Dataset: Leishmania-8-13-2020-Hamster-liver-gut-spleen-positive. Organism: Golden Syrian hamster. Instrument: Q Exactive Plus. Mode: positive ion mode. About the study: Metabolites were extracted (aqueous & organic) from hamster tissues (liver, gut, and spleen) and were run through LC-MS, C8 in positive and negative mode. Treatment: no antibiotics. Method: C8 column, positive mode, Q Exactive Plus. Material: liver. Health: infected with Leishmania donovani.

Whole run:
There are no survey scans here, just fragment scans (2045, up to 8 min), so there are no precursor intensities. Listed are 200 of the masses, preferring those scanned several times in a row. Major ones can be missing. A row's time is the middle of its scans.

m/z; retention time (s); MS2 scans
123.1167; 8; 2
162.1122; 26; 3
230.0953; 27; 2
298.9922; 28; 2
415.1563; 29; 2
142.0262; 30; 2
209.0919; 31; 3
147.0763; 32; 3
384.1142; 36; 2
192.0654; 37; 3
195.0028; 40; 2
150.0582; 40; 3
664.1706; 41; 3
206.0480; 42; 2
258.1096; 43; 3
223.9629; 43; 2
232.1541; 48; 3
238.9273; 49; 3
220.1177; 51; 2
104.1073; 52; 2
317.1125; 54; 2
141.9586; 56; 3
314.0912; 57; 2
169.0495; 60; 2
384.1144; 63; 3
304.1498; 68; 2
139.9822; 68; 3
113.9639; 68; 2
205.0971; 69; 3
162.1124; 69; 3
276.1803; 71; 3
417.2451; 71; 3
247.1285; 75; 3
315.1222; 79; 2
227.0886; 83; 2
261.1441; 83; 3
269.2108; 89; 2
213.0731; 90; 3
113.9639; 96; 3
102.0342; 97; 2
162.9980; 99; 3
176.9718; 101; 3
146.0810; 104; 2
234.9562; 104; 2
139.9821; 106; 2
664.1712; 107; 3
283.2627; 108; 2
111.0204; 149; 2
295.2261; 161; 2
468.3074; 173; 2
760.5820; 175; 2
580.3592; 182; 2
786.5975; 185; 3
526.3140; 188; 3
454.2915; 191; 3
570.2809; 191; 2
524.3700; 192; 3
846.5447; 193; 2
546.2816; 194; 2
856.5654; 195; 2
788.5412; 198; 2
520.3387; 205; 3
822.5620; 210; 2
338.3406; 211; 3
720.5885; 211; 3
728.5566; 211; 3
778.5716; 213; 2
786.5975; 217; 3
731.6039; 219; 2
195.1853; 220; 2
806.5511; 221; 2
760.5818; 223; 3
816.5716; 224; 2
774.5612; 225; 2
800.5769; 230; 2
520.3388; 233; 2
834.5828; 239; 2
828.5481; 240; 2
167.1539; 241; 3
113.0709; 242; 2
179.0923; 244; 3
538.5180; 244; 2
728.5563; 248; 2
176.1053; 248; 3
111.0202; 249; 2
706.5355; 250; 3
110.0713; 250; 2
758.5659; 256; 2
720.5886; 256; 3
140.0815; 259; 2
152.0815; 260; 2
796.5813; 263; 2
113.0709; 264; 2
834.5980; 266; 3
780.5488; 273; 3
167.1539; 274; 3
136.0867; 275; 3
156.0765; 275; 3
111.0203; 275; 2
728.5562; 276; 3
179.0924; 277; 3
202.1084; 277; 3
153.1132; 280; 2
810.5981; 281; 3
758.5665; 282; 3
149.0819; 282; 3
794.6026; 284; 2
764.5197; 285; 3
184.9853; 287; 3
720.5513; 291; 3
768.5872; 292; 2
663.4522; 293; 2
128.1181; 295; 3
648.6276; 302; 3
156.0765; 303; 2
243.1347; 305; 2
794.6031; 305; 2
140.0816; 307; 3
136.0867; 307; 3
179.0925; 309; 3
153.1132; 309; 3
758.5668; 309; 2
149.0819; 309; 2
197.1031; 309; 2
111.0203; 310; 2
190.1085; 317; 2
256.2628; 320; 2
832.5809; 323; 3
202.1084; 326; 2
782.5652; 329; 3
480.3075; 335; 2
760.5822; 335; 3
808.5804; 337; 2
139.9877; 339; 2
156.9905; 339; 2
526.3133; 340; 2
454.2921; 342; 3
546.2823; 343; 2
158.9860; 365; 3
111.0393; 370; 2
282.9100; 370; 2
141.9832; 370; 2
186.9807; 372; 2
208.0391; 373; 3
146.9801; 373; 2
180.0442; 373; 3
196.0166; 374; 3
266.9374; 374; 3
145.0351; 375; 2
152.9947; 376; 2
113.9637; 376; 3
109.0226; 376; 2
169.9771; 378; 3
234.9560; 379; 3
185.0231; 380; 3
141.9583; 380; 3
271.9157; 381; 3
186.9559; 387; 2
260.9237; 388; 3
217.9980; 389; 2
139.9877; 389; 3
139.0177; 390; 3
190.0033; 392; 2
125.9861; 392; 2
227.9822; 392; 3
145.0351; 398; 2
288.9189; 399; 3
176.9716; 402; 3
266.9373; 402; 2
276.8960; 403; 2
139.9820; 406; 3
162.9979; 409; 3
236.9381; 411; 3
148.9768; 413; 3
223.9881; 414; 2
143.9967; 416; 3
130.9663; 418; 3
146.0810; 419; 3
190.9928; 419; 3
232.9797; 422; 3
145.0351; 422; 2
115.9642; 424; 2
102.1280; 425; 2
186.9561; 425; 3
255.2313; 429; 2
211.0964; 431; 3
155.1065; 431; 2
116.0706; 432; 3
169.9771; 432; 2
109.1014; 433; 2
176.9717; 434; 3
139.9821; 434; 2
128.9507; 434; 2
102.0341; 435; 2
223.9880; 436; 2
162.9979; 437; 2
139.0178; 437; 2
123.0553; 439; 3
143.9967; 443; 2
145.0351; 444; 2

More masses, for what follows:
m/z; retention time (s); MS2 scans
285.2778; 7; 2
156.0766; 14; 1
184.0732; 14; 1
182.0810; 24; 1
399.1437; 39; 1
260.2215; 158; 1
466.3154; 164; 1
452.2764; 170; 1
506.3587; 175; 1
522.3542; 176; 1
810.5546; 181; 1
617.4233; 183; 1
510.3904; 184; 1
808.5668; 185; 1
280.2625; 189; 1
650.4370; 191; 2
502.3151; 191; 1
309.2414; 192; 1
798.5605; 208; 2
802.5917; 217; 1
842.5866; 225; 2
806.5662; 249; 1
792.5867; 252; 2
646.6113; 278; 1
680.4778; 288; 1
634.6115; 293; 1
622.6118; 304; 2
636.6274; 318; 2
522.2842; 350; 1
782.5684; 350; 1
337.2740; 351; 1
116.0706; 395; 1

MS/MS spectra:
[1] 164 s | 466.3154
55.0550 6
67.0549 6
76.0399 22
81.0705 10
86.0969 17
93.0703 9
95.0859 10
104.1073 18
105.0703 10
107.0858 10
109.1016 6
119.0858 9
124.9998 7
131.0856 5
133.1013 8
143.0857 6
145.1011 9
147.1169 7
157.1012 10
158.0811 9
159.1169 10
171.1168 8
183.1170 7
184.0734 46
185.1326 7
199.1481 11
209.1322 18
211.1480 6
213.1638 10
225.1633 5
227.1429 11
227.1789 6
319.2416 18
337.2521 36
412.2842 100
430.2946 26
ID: Level 2: glycocholic acid | C26H43NO6 | [M+H]+ | CC(CCC(=O)NCC(=O)O)C1CCC2C3C(O)CC4CC(O)CCC4(C)C3CC(O)C12C A positional isomer or stereoisomer could give the same spectrum. Compound class: Lipids and lipid-like molecules > Steroids and steroid derivatives.
Peak assignments:
430.2946 C26H40NO4+ (2 H2O lost)
412.2842 C26H38NO3+ (3 H2O lost)
337.2521 C24H33O+
319.2416 C24H31+
227.1789 C17H23+
227.1429 C16H19O+
225.1633 C17H21+
213.1638 C16H21+
211.1480 C16H19+
209.1322 C16H17+
199.1481 C15H19+
185.1326 C14H17+
183.1170 C14H15+
171.1168 C13H15+
159.1169 C12H15+
158.0811 C7H12NO3+ from *C(C)CCC(=O)NCC(=O)O
157.1012 C12H13+
147.1169 C11H15+
145.1011 C11H13+
143.0857 C11H11+
133.1013 C10H13+
131.0856 C10H11+
119.0858 C9H11+
109.1016 C8H13+
107.0858 C8H11+
105.0703 C8H9+
95.0859 C7H11+
93.0703 C7H9+
81.0705 C6H9+
76.0399 C2H6NO2+
67.0549 C5H7+
55.0550 C4H7+

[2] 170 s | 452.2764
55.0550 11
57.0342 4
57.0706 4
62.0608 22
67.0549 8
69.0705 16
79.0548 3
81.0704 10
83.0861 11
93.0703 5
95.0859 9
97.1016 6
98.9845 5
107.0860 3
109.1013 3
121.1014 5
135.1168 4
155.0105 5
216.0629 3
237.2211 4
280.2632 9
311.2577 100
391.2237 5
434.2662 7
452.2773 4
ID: [M+H]+ of LPE 16:1, C21H42NO7P (rule-based lipid annotation).
Peak assignments:
452.2773 C21H43NO7P+ precursor
434.2662 C21H41NO6P+ (H2O lost)
391.2237 C19H36O6P+ (C2H7NO lost)
311.2577 C19H35O3+
280.2632 C18H34NO+
155.0105 C3H8O5P+
121.1014 C9H13+
98.9845 H4O4P+
97.1016 C7H13+
95.0859 C7H11+
93.0703 C7H9+
83.0861 C6H11+
81.0704 C6H9+
69.0705 C5H9+
67.0549 C5H7+
62.0608 C2H8NO+
57.0342 C3H5O+
55.0550 C4H7+

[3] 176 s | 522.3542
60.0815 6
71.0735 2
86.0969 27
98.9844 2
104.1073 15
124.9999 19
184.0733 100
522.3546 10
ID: Fragments are those of a lysophosphatidylcholine. Mass fits LPC 18:1, C26H52NO7P, as [M+H]+.
Peak assignments:
522.3546 C26H53NO7P+ precursor
184.0733 C5H15NO4P+
124.9999 C2H6O4P+
104.1073 C5H14NO+
86.0969 C5H12N+
60.0815 C3H10N+

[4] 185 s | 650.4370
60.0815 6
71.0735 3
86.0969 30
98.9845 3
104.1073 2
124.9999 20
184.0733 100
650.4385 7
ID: Likely the lipid PC 25:1;O (C33H65NO9P, [M]+). Estimated probability 0.70.
Peak assignments:
650.4385 C33H65NO9P+ precursor
184.0733 C5H15NO4P+
124.9999 C2H6O4P+
86.0969 C5H12N+
60.0815 C3H10N+

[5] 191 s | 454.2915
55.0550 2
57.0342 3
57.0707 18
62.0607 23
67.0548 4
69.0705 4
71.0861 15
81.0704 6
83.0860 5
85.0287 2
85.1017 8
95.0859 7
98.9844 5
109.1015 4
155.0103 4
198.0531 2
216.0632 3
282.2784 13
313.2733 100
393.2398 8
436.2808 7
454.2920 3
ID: [M+H]+ of LPE 16:0, C21H44NO7P (rule-based lipid annotation).
Peak assignments:
454.2920 C21H45NO7P+ precursor
393.2398 C19H38O6P+ (C2H7NO lost)
313.2733 C19H37O3+
155.0103 C3H8O5P+
109.1015 C8H13+
98.9844 H4O4P+
95.0859 C7H11+
85.1017 C6H13+
83.0860 C6H11+
81.0704 C6H9+
71.0861 C5H11+
62.0607 C2H8NO+
57.0707 C4H9+

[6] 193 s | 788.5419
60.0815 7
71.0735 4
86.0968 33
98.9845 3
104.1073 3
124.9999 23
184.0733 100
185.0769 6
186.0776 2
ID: Likely the lipid PS 36:2 (C42H78NO10P, [M+H]+). Estimated probability 0.85.
Peak assignments:
184.0733 C5H15NO4P+
124.9999 C2H6O4P+
86.0968 C5H12N+
60.0815 C3H10N+

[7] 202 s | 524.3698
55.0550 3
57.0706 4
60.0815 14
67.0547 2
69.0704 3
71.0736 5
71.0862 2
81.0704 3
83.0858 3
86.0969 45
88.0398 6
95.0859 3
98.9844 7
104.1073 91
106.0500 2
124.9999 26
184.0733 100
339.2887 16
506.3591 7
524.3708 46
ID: Fragments are those of a lysophosphatidylcholine. Mass fits LPC 18:0, C26H54NO7P, as [M+H]+. The spectrum gives chain length, not branching or attachment site.
Peak assignments:
524.3708 C26H55NO7P+ precursor
339.2887 C21H39O3+
184.0733 C5H15NO4P+
124.9999 C2H6O4P+
104.1073 C5H14NO+
98.9844 H4O4P+
88.0398 C3H6NO2+
86.0969 C5H12N+
60.0815 C3H10N+
57.0706 C4H9+

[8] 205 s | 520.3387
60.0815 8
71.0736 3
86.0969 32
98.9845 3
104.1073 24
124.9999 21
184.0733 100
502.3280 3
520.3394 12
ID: lysophosphatidylcholine; LPC 18:2; C26H50NO7P; [M+H]+. Double-bond position and branching are not determined.
Peak assignments:
520.3394 C26H51NO7P+ precursor
184.0733 C5H15NO4P+
124.9999 C2H6O4P+
104.1073 C5H14NO+
86.0969 C5H12N+
60.0815 C3H10N+

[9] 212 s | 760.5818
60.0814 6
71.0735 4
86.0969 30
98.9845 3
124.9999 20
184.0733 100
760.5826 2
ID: phosphatidylcholine; PC 34:1; C42H82NO8P; [M+H]+.
Peak assignments:
760.5826 C42H83NO8P+ precursor
184.0733 C5H15NO4P+
124.9999 C2H6O4P+
86.0969 C5H12N+
60.0814 C3H10N+

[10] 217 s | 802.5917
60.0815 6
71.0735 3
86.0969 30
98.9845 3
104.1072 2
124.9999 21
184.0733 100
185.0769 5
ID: Lipid PC 36:2;O (C44H84NO9P, [M+H]+); chains and positions are not fixed. Estimated probability 0.93.
Peak assignments:
184.0733 C5H15NO4P+
124.9999 C2H6O4P+
86.0969 C5H12N+
60.0815 C3H10N+

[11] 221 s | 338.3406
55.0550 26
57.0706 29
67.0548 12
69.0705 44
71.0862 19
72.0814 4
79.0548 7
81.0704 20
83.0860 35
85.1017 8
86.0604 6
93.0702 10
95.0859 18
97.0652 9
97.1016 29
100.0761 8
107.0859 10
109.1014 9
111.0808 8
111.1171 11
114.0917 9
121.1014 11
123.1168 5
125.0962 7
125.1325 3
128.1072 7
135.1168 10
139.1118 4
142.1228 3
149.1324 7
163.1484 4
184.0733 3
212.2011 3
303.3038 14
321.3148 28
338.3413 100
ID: FA 22:1 amide, C22H43NO, [M+H]+ (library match). The chain is known only by its carbons and double bonds. (fatty acid amide).
Peak assignments:
338.3413 C22H44NO+ precursor
321.3148 C22H41O+ (NH3 lost)
212.2011 C13H26NO+
163.1484 C12H19+
149.1324 C11H17+
142.1228 C8H16NO+
139.1118 C9H15O+
135.1168 C10H15+
128.1072 C7H14NO+
125.1325 C9H17+
125.0962 C8H13O+
123.1168 C9H15+
121.1014 C9H13+
114.0917 C6H12NO+
111.1171 C8H15+
111.0808 C7H11O+
109.1014 C8H13+
107.0859 C8H11+
100.0761 C5H10NO+
97.1016 C7H13+
97.0652 C6H9O+
95.0859 C7H11+
93.0702 C7H9+
86.0604 C4H8NO+
85.1017 C6H13+
83.0860 C6H11+
81.0704 C6H9+
79.0548 C6H7+
71.0862 C5H11+
69.0705 C5H9+
67.0548 C5H7+
57.0706 C4H9+
55.0550 C4H7+

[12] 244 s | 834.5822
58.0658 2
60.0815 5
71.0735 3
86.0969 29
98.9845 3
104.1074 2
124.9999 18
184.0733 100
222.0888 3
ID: A weak lead: PC 36:2;O3, C44H84NO11P, [M+H]+. Estimated probability 0.53.
Peak assignments:
184.0733 C5H15NO4P+
124.9999 C2H6O4P+
86.0969 C5H12N+
60.0815 C3H10N+

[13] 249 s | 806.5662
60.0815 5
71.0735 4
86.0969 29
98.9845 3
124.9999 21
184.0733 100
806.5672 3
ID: Lipid: PC 38:6 (C46H80NO8P, [M+H]+). Sum composition; the individual chains are not resolved.
Peak assignments:
806.5672 C46H81NO8P+ precursor
184.0733 C5H15NO4P+
124.9999 C2H6O4P+
86.0969 C5H12N+
60.0815 C3H10N+

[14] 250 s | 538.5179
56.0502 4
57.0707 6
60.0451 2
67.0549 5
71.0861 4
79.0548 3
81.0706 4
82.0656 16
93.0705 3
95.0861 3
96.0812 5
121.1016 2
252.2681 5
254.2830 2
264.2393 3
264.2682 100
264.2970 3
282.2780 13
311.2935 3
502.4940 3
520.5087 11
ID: Level 3: Cer 18:1;O2/16:0 | C34H67NO3 | [M+H]+. Double-bond positions are not determined.
Peak assignments:
520.5087 C34H66NO2+ (H2O lost)
264.2682 C18H34N+
252.2681 C17H34N+
96.0812 C6H10N+
82.0656 C5H8N+
67.0549 C5H7+
57.0707 C4H9+
56.0502 C3H6N+

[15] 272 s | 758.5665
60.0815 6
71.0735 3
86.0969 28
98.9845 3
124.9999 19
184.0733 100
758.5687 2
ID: Lipid: PC 34:2 (C42H80NO8P, [M+H]+). Sum composition; the individual chains are not resolved.
Peak assignments:
758.5687 C42H81NO8P+ precursor
184.0733 C5H15NO4P+
124.9999 C2H6O4P+
86.0969 C5H12N+
60.0815 C3H10N+

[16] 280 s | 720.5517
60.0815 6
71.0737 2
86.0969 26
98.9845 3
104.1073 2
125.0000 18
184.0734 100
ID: phosphatidylcholine; PC 31:0; C39H78NO8P; [M+H]+. Sum composition; the individual chains are not resolved.
Peak assignments:
184.0734 C5H15NO4P+
125.0000 C2H6O4P+
86.0969 C5H12N+
60.0815 C3H10N+

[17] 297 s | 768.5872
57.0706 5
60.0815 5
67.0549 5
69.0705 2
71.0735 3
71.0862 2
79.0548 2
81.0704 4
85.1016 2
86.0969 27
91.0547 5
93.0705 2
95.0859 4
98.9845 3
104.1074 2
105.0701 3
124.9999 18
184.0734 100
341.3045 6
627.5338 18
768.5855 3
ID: Lipid: PC O-36:4 (C44H82NO7P, [M+H]+). Sum composition; the individual chains are not resolved.
Peak assignments:
768.5855 C44H83NO7P+ precursor
627.5338 C41H71O4+
341.3045 C21H41O3+
184.0734 C5H15NO4P+
124.9999 C2H6O4P+
95.0859 C7H11+
91.0547 C7H7+
86.0969 C5H12N+
81.0704 C6H9+
67.0549 C5H7+
60.0815 C3H10N+
57.0706 C4H9+

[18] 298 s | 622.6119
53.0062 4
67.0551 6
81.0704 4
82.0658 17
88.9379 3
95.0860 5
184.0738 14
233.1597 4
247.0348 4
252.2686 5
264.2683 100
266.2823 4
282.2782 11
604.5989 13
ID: Level 3: Cer 18:1;O2/22:0 | C40H79NO3 | [M+H]+.
Peak assignments:
264.2683 C18H34N+
252.2686 C17H34N+
95.0860 C7H11+
82.0658 C5H8N+
81.0704 C6H9+
67.0551 C5H7+

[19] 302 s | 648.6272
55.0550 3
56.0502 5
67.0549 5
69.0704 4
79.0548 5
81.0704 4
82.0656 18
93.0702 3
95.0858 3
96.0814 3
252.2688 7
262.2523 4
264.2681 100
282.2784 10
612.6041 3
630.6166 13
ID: Cer 18:1;O2/24:1, C42H81NO3, [M+H]+; ceramide by its class-specific fragments. Double-bond positions are not determined.
Peak assignments:
264.2681 C18H34N+
252.2688 C17H34N+
82.0656 C5H8N+
81.0704 C6H9+
79.0548 C6H7+
67.0549 C5H7+
56.0502 C3H6N+

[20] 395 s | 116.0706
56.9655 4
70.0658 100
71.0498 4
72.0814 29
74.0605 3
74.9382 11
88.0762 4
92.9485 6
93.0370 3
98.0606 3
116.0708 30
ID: Likely Proline, O=C(O)C1CCCN1 (C5H9NO2, [M+H]+). Estimated probability 0.77. Likely class: Carboxylic acids and derivatives.
Candidates for C5H9NO2 [M+H]+, with the chance of each:
Proline, O=C(O)C1CCCN1, p=77%
2-(prop-1-enylamino)acetic acid, CC=CNCC(=O)O, p=3%
something else, p=20%
Peak assignments:
116.0708 C5H10NO2+ precursor
72.0814 C4H10N+ (CO2 lost)
70.0658 C4H8N+ pyrrolinium (proline/pyrrolidine immonium)

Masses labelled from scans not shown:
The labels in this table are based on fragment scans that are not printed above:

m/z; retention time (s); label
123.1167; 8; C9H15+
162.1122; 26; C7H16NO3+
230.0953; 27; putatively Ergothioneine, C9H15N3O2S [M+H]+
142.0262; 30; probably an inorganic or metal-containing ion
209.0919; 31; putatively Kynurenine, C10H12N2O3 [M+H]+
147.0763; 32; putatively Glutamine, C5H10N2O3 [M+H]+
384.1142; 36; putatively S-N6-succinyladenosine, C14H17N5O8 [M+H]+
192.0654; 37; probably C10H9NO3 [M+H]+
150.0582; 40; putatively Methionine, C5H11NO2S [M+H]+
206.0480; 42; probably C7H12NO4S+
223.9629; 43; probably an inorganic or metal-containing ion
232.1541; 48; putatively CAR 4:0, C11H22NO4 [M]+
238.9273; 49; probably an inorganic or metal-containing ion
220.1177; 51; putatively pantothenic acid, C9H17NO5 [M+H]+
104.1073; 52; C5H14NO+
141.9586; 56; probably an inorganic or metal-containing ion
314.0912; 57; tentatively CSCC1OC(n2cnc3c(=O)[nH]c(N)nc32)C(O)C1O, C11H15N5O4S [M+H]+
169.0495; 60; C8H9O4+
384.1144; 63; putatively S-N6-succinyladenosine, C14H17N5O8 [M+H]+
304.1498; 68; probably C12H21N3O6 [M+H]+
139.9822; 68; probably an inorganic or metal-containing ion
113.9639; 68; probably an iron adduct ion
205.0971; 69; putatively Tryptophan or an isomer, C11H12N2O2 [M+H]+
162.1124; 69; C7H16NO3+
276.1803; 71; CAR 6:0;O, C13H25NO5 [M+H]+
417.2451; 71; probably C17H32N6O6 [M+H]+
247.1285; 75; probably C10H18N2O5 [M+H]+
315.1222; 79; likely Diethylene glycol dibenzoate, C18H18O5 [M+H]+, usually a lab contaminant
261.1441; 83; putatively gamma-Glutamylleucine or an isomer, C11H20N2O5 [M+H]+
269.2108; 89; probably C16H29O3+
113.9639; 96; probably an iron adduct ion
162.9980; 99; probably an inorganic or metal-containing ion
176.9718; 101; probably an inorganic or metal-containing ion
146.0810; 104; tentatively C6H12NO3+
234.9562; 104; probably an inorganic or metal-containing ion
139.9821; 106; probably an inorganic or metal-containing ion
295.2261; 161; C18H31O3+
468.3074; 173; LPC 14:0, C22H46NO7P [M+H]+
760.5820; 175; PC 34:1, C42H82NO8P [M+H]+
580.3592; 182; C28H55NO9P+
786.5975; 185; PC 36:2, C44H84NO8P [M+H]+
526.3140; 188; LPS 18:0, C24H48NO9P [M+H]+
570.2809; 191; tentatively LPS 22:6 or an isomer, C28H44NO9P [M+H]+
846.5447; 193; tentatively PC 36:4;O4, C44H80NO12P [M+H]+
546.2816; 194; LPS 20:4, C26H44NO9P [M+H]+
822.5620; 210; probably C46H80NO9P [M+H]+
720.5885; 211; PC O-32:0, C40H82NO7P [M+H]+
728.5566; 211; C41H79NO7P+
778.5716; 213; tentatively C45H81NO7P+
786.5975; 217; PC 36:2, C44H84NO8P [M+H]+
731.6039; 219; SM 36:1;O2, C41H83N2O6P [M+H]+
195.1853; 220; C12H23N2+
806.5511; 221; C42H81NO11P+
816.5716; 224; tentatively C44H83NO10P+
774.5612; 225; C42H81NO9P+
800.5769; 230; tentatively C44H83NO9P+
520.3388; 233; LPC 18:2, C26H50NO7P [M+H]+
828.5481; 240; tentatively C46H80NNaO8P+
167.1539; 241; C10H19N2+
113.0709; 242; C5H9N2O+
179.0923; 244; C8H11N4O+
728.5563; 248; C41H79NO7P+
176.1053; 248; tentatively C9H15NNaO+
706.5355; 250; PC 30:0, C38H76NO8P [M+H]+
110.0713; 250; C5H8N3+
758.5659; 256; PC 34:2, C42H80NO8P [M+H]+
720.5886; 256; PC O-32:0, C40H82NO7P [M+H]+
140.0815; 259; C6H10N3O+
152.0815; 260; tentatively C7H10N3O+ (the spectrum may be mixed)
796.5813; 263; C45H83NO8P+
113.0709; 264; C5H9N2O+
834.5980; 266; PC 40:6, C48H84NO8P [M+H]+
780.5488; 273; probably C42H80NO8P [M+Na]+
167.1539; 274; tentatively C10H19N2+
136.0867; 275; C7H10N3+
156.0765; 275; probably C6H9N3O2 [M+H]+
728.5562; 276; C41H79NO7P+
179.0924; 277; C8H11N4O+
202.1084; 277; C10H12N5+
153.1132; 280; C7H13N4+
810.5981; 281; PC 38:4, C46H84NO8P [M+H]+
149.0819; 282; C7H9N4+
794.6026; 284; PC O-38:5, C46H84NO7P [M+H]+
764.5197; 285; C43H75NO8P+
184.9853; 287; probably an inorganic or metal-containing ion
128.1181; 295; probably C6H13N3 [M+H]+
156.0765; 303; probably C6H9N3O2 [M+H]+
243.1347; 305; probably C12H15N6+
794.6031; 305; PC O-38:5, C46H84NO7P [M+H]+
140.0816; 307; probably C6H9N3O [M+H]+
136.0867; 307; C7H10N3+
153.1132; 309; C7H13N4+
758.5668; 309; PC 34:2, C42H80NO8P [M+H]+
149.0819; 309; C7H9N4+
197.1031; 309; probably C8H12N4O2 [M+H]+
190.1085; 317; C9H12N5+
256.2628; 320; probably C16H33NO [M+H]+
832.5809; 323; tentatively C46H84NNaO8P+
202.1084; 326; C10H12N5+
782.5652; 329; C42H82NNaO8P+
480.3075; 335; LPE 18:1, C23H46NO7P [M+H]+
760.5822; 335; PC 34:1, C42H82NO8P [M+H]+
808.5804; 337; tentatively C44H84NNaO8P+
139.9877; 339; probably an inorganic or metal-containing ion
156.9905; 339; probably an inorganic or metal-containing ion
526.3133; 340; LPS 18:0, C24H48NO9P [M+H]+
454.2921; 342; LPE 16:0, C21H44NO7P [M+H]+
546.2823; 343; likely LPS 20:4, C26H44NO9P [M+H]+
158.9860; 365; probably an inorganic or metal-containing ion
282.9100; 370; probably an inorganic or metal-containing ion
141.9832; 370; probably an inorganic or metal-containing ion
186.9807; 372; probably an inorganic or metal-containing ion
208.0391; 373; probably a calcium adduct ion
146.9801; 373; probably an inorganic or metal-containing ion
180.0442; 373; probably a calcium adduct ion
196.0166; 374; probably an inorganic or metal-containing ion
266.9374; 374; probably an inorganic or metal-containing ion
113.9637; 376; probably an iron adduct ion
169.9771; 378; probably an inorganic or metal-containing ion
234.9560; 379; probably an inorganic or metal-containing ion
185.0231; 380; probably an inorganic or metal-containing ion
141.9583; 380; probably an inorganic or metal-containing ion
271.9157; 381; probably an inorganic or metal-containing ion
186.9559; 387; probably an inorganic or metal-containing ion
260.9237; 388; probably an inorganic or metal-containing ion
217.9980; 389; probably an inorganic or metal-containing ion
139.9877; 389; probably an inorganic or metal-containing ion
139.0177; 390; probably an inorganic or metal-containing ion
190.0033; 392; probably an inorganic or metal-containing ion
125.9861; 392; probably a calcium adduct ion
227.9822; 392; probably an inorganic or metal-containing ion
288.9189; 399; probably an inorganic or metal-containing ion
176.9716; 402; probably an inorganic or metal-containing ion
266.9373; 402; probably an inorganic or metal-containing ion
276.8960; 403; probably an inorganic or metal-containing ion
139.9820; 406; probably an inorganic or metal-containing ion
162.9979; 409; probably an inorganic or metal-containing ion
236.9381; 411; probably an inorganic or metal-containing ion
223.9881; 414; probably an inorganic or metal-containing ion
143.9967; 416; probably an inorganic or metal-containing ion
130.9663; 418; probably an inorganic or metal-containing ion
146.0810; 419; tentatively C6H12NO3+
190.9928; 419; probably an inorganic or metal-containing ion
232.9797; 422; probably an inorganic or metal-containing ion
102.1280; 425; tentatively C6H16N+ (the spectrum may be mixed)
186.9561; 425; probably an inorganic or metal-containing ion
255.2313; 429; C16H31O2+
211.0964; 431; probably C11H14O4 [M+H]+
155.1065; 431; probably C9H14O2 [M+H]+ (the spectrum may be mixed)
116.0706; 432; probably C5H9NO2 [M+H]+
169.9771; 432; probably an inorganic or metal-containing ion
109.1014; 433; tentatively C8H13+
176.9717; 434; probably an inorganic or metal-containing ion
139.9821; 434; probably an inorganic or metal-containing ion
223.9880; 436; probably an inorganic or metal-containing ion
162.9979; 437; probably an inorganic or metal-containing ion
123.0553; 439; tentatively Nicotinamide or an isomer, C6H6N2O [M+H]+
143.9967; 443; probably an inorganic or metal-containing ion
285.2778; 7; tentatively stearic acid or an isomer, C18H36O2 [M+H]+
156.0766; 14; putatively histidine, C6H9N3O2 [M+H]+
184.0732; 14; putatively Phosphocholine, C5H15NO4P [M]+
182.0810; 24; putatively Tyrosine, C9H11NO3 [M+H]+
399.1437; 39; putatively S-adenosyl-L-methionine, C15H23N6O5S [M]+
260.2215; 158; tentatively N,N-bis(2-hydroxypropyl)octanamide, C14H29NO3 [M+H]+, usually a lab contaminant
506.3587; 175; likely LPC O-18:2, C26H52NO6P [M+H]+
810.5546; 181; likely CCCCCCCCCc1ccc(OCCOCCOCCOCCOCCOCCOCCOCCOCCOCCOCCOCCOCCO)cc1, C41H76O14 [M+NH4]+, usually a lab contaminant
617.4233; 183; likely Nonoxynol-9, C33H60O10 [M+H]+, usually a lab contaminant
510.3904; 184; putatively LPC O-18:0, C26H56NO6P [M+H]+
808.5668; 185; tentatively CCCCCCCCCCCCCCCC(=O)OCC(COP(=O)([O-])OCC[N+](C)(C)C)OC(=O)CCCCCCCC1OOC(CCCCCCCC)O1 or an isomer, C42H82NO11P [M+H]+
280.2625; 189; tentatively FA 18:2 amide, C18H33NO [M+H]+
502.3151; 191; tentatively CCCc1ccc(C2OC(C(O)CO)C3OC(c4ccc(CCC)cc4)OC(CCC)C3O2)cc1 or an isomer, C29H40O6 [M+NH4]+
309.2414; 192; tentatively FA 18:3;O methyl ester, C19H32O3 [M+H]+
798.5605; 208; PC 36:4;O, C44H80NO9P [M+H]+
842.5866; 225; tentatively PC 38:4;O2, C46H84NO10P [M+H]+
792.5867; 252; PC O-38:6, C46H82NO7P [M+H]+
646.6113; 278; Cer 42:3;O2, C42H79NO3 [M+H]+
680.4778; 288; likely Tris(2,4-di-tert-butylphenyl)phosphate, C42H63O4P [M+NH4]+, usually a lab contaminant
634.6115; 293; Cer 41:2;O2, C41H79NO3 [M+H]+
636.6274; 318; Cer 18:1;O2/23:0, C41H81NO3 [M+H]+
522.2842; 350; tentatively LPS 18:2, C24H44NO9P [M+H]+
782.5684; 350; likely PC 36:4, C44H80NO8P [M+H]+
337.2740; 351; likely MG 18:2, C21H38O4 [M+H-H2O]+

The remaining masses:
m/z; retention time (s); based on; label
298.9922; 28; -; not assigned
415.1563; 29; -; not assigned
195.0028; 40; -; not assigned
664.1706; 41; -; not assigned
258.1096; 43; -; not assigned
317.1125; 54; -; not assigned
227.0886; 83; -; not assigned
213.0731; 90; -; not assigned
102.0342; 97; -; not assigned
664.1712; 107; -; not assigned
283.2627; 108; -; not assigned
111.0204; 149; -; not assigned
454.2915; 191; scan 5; LPE 16:0, C21H44NO7P [M+H]+
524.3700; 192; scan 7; LPC 18:0, C26H54NO7P [M+H]+
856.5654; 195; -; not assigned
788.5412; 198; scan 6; likely PS 36:2, C42H78NO10P [M+H]+
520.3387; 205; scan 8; LPC 18:2, C26H50NO7P [M+H]+
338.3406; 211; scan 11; putatively FA 22:1 amide, C22H43NO [M+H]+, usually a lab contaminant
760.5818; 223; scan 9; PC 34:1, C42H82NO8P [M+H]+
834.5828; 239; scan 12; tentatively PC 36:2;O3, C44H84NO11P [M+H]+
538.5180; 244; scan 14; Cer 18:1;O2/16:0, C34H67NO3 [M+H]+
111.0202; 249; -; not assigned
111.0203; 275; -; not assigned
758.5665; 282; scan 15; PC 34:2, C42H80NO8P [M+H]+
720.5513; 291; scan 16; PC 31:0, C39H78NO8P [M+H]+
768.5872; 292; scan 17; PC O-36:4, C44H82NO7P [M+H]+
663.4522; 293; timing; probably [M+H]+ of the molecule that gives 680.4778 (likely Tris(2,4-di-tert-butylphenyl)phosphate), usually a lab contaminant
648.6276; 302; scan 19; Cer 18:1;O2/24:1, C42H81NO3 [M+H]+
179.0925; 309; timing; probably [M+H-H2O]+ of the molecule that gives 197.1031 (C8H12N4O2)
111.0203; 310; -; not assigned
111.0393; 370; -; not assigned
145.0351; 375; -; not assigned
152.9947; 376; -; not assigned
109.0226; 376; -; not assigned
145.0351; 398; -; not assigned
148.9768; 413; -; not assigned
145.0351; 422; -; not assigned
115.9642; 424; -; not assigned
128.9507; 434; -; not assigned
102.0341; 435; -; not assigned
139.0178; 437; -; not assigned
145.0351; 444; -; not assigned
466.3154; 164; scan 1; putatively glycocholic acid, C26H43NO6 [M+H]+
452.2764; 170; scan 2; LPE 16:1, C21H42NO7P [M+H]+
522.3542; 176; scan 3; LPC 18:1, C26H52NO7P [M+H]+
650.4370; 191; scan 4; likely PC 25:1;O, C33H65NO9P [M]+
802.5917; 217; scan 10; PC 36:2;O, C44H84NO9P [M+H]+
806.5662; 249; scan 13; PC 38:6, C46H80NO8P [M+H]+
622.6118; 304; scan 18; Cer 18:1;O2/22:0, C40H79NO3 [M+H]+
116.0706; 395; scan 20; likely Proline, C5H9NO2 [M+H]+

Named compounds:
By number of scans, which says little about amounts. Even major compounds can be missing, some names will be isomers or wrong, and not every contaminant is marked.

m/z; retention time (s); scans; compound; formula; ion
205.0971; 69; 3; putatively Tryptophan or an isomer; C11H12N2O2; [M+H]+
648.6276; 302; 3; Cer 18:1;O2/24:1; C42H81NO3; [M+H]+
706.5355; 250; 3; PC 30:0; C38H76NO8P; [M+H]+
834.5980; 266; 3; PC 40:6; C48H84NO8P; [M+H]+
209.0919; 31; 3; putatively Kynurenine; C10H12N2O3; [M+H]+
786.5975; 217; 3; PC 36:2; C44H84NO8P; [M+H]+
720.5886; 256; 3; PC O-32:0; C40H82NO7P; [M+H]+
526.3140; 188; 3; LPS 18:0; C24H48NO9P; [M+H]+
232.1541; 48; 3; putatively CAR 4:0; C11H22NO4; [M]+
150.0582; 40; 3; putatively Methionine; C5H11NO2S; [M+H]+
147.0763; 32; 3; putatively Glutamine; C5H10N2O3; [M+H]+
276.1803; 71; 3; CAR 6:0;O; C13H25NO5; [M+H]+
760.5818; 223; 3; PC 34:1; C42H82NO8P; [M+H]+
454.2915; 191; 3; LPE 16:0; C21H44NO7P; [M+H]+
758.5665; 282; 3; PC 34:2; C42H80NO8P; [M+H]+
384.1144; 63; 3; putatively S-N6-succinyladenosine; C14H17N5O8; [M+H]+
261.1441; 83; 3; putatively gamma-Glutamylleucine or an isomer; C11H20N2O5; [M+H]+
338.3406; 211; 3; putatively FA 22:1 amide, usually a lab contaminant; C22H43NO; [M+H]+
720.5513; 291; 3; PC 31:0; C39H78NO8P; [M+H]+
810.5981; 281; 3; PC 38:4; C46H84NO8P; [M+H]+
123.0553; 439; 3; tentatively Nicotinamide or an isomer; C6H6N2O; [M+H]+
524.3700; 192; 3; LPC 18:0; C26H54NO7P; [M+H]+
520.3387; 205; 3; LPC 18:2; C26H50NO7P; [M+H]+
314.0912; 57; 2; tentatively CSCC1OC(n2cnc3c(=O)[nH]c(N)nc32)C(O)C1O; C11H15N5O4S; [M+H]+
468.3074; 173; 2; LPC 14:0; C22H46NO7P; [M+H]+
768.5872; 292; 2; PC O-36:4; C44H82NO7P; [M+H]+
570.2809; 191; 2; tentatively LPS 22:6 or an isomer; C28H44NO9P; [M+H]+
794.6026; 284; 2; PC O-38:5; C46H84NO7P; [M+H]+
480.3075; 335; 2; LPE 18:1; C23H46NO7P; [M+H]+
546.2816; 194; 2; LPS 20:4; C26H44NO9P; [M+H]+
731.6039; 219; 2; SM 36:1;O2; C41H83N2O6P; [M+H]+
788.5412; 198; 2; likely PS 36:2; C42H78NO10P; [M+H]+
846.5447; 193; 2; tentatively PC 36:4;O4; C44H80NO12P; [M+H]+
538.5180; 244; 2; Cer 18:1;O2/16:0; C34H67NO3; [M+H]+
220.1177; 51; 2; putatively pantothenic acid; C9H17NO5; [M+H]+
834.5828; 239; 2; tentatively PC 36:2;O3; C44H84NO11P; [M+H]+
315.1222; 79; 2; likely Diethylene glycol dibenzoate, usually a lab contaminant; C18H18O5; [M+H]+
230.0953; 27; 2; putatively Ergothioneine; C9H15N3O2S; [M+H]+
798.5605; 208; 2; PC 36:4;O; C44H80NO9P; [M+H]+
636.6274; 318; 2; Cer 18:1;O2/23:0; C41H81NO3; [M+H]+
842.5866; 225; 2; tentatively PC 38:4;O2; C46H84NO10P; [M+H]+
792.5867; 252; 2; PC O-38:6; C46H82NO7P; [M+H]+
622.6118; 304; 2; Cer 18:1;O2/22:0; C40H79NO3; [M+H]+
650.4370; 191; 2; likely PC 25:1;O; C33H65NO9P; [M]+
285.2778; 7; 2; tentatively stearic acid or an isomer; C18H36O2; [M+H]+
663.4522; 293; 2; likely Tris(2,4-di-tert-butylphenyl)phosphate, usually a lab contaminant; C42H63O4P; probably [M+H]+
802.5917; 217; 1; PC 36:2;O; C44H84NO9P; [M+H]+
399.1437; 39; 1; putatively S-adenosyl-L-methionine; C15H23N6O5S; [M]+
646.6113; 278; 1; Cer 42:3;O2; C42H79NO3; [M+H]+
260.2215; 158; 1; tentatively N,N-bis(2-hydroxypropyl)octanamide, usually a lab contaminant; C14H29NO3; [M+H]+
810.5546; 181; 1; likely CCCCCCCCCc1ccc(OCCOCCOCCOCCOCCOCCOCCOCCOCCOCCOCCOCCOCCO)cc1, usually a lab contaminant; C41H76O14; [M+NH4]+
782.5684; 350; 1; likely PC 36:4; C44H80NO8P; [M+H]+
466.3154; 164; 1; putatively glycocholic acid; C26H43NO6; [M+H]+
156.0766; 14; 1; putatively histidine; C6H9N3O2; [M+H]+
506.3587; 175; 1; likely LPC O-18:2; C26H52NO6P; [M+H]+
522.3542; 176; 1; LPC 18:1; C26H52NO7P; [M+H]+
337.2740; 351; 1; likely MG 18:2; C21H38O4; [M+H-H2O]+
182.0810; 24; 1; putatively Tyrosine; C9H11NO3; [M+H]+
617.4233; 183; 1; likely Nonoxynol-9, usually a lab contaminant; C33H60O10; [M+H]+
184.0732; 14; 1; putatively Phosphocholine; C5H15NO4P; [M]+
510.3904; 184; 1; putatively LPC O-18:0; C26H56NO6P; [M+H]+
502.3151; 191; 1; tentatively CCCc1ccc(C2OC(C(O)CO)C3OC(c4ccc(CCC)cc4)OC(CCC)C3O2)cc1 or an isomer; C29H40O6; [M+NH4]+
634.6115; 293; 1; Cer 41:2;O2; C41H79NO3; [M+H]+
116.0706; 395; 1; likely Proline; C5H9NO2; [M+H]+
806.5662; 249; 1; PC 38:6; C46H80NO8P; [M+H]+
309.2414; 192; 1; tentatively FA 18:3;O methyl ester; C19H32O3; [M+H]+
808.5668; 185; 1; tentatively CCCCCCCCCCCCCCCC(=O)OCC(COP(=O)([O-])OCC[N+](C)(C)C)OC(=O)CCCCCCCC1OOC(CCCCCCCC)O1 or an isomer; C42H82NO11P; [M+H]+
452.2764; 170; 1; LPE 16:1; C21H42NO7P; [M+H]+
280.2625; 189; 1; tentatively FA 18:2 amide; C18H33NO; [M+H]+
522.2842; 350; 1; tentatively LPS 18:2; C24H44NO9P; [M+H]+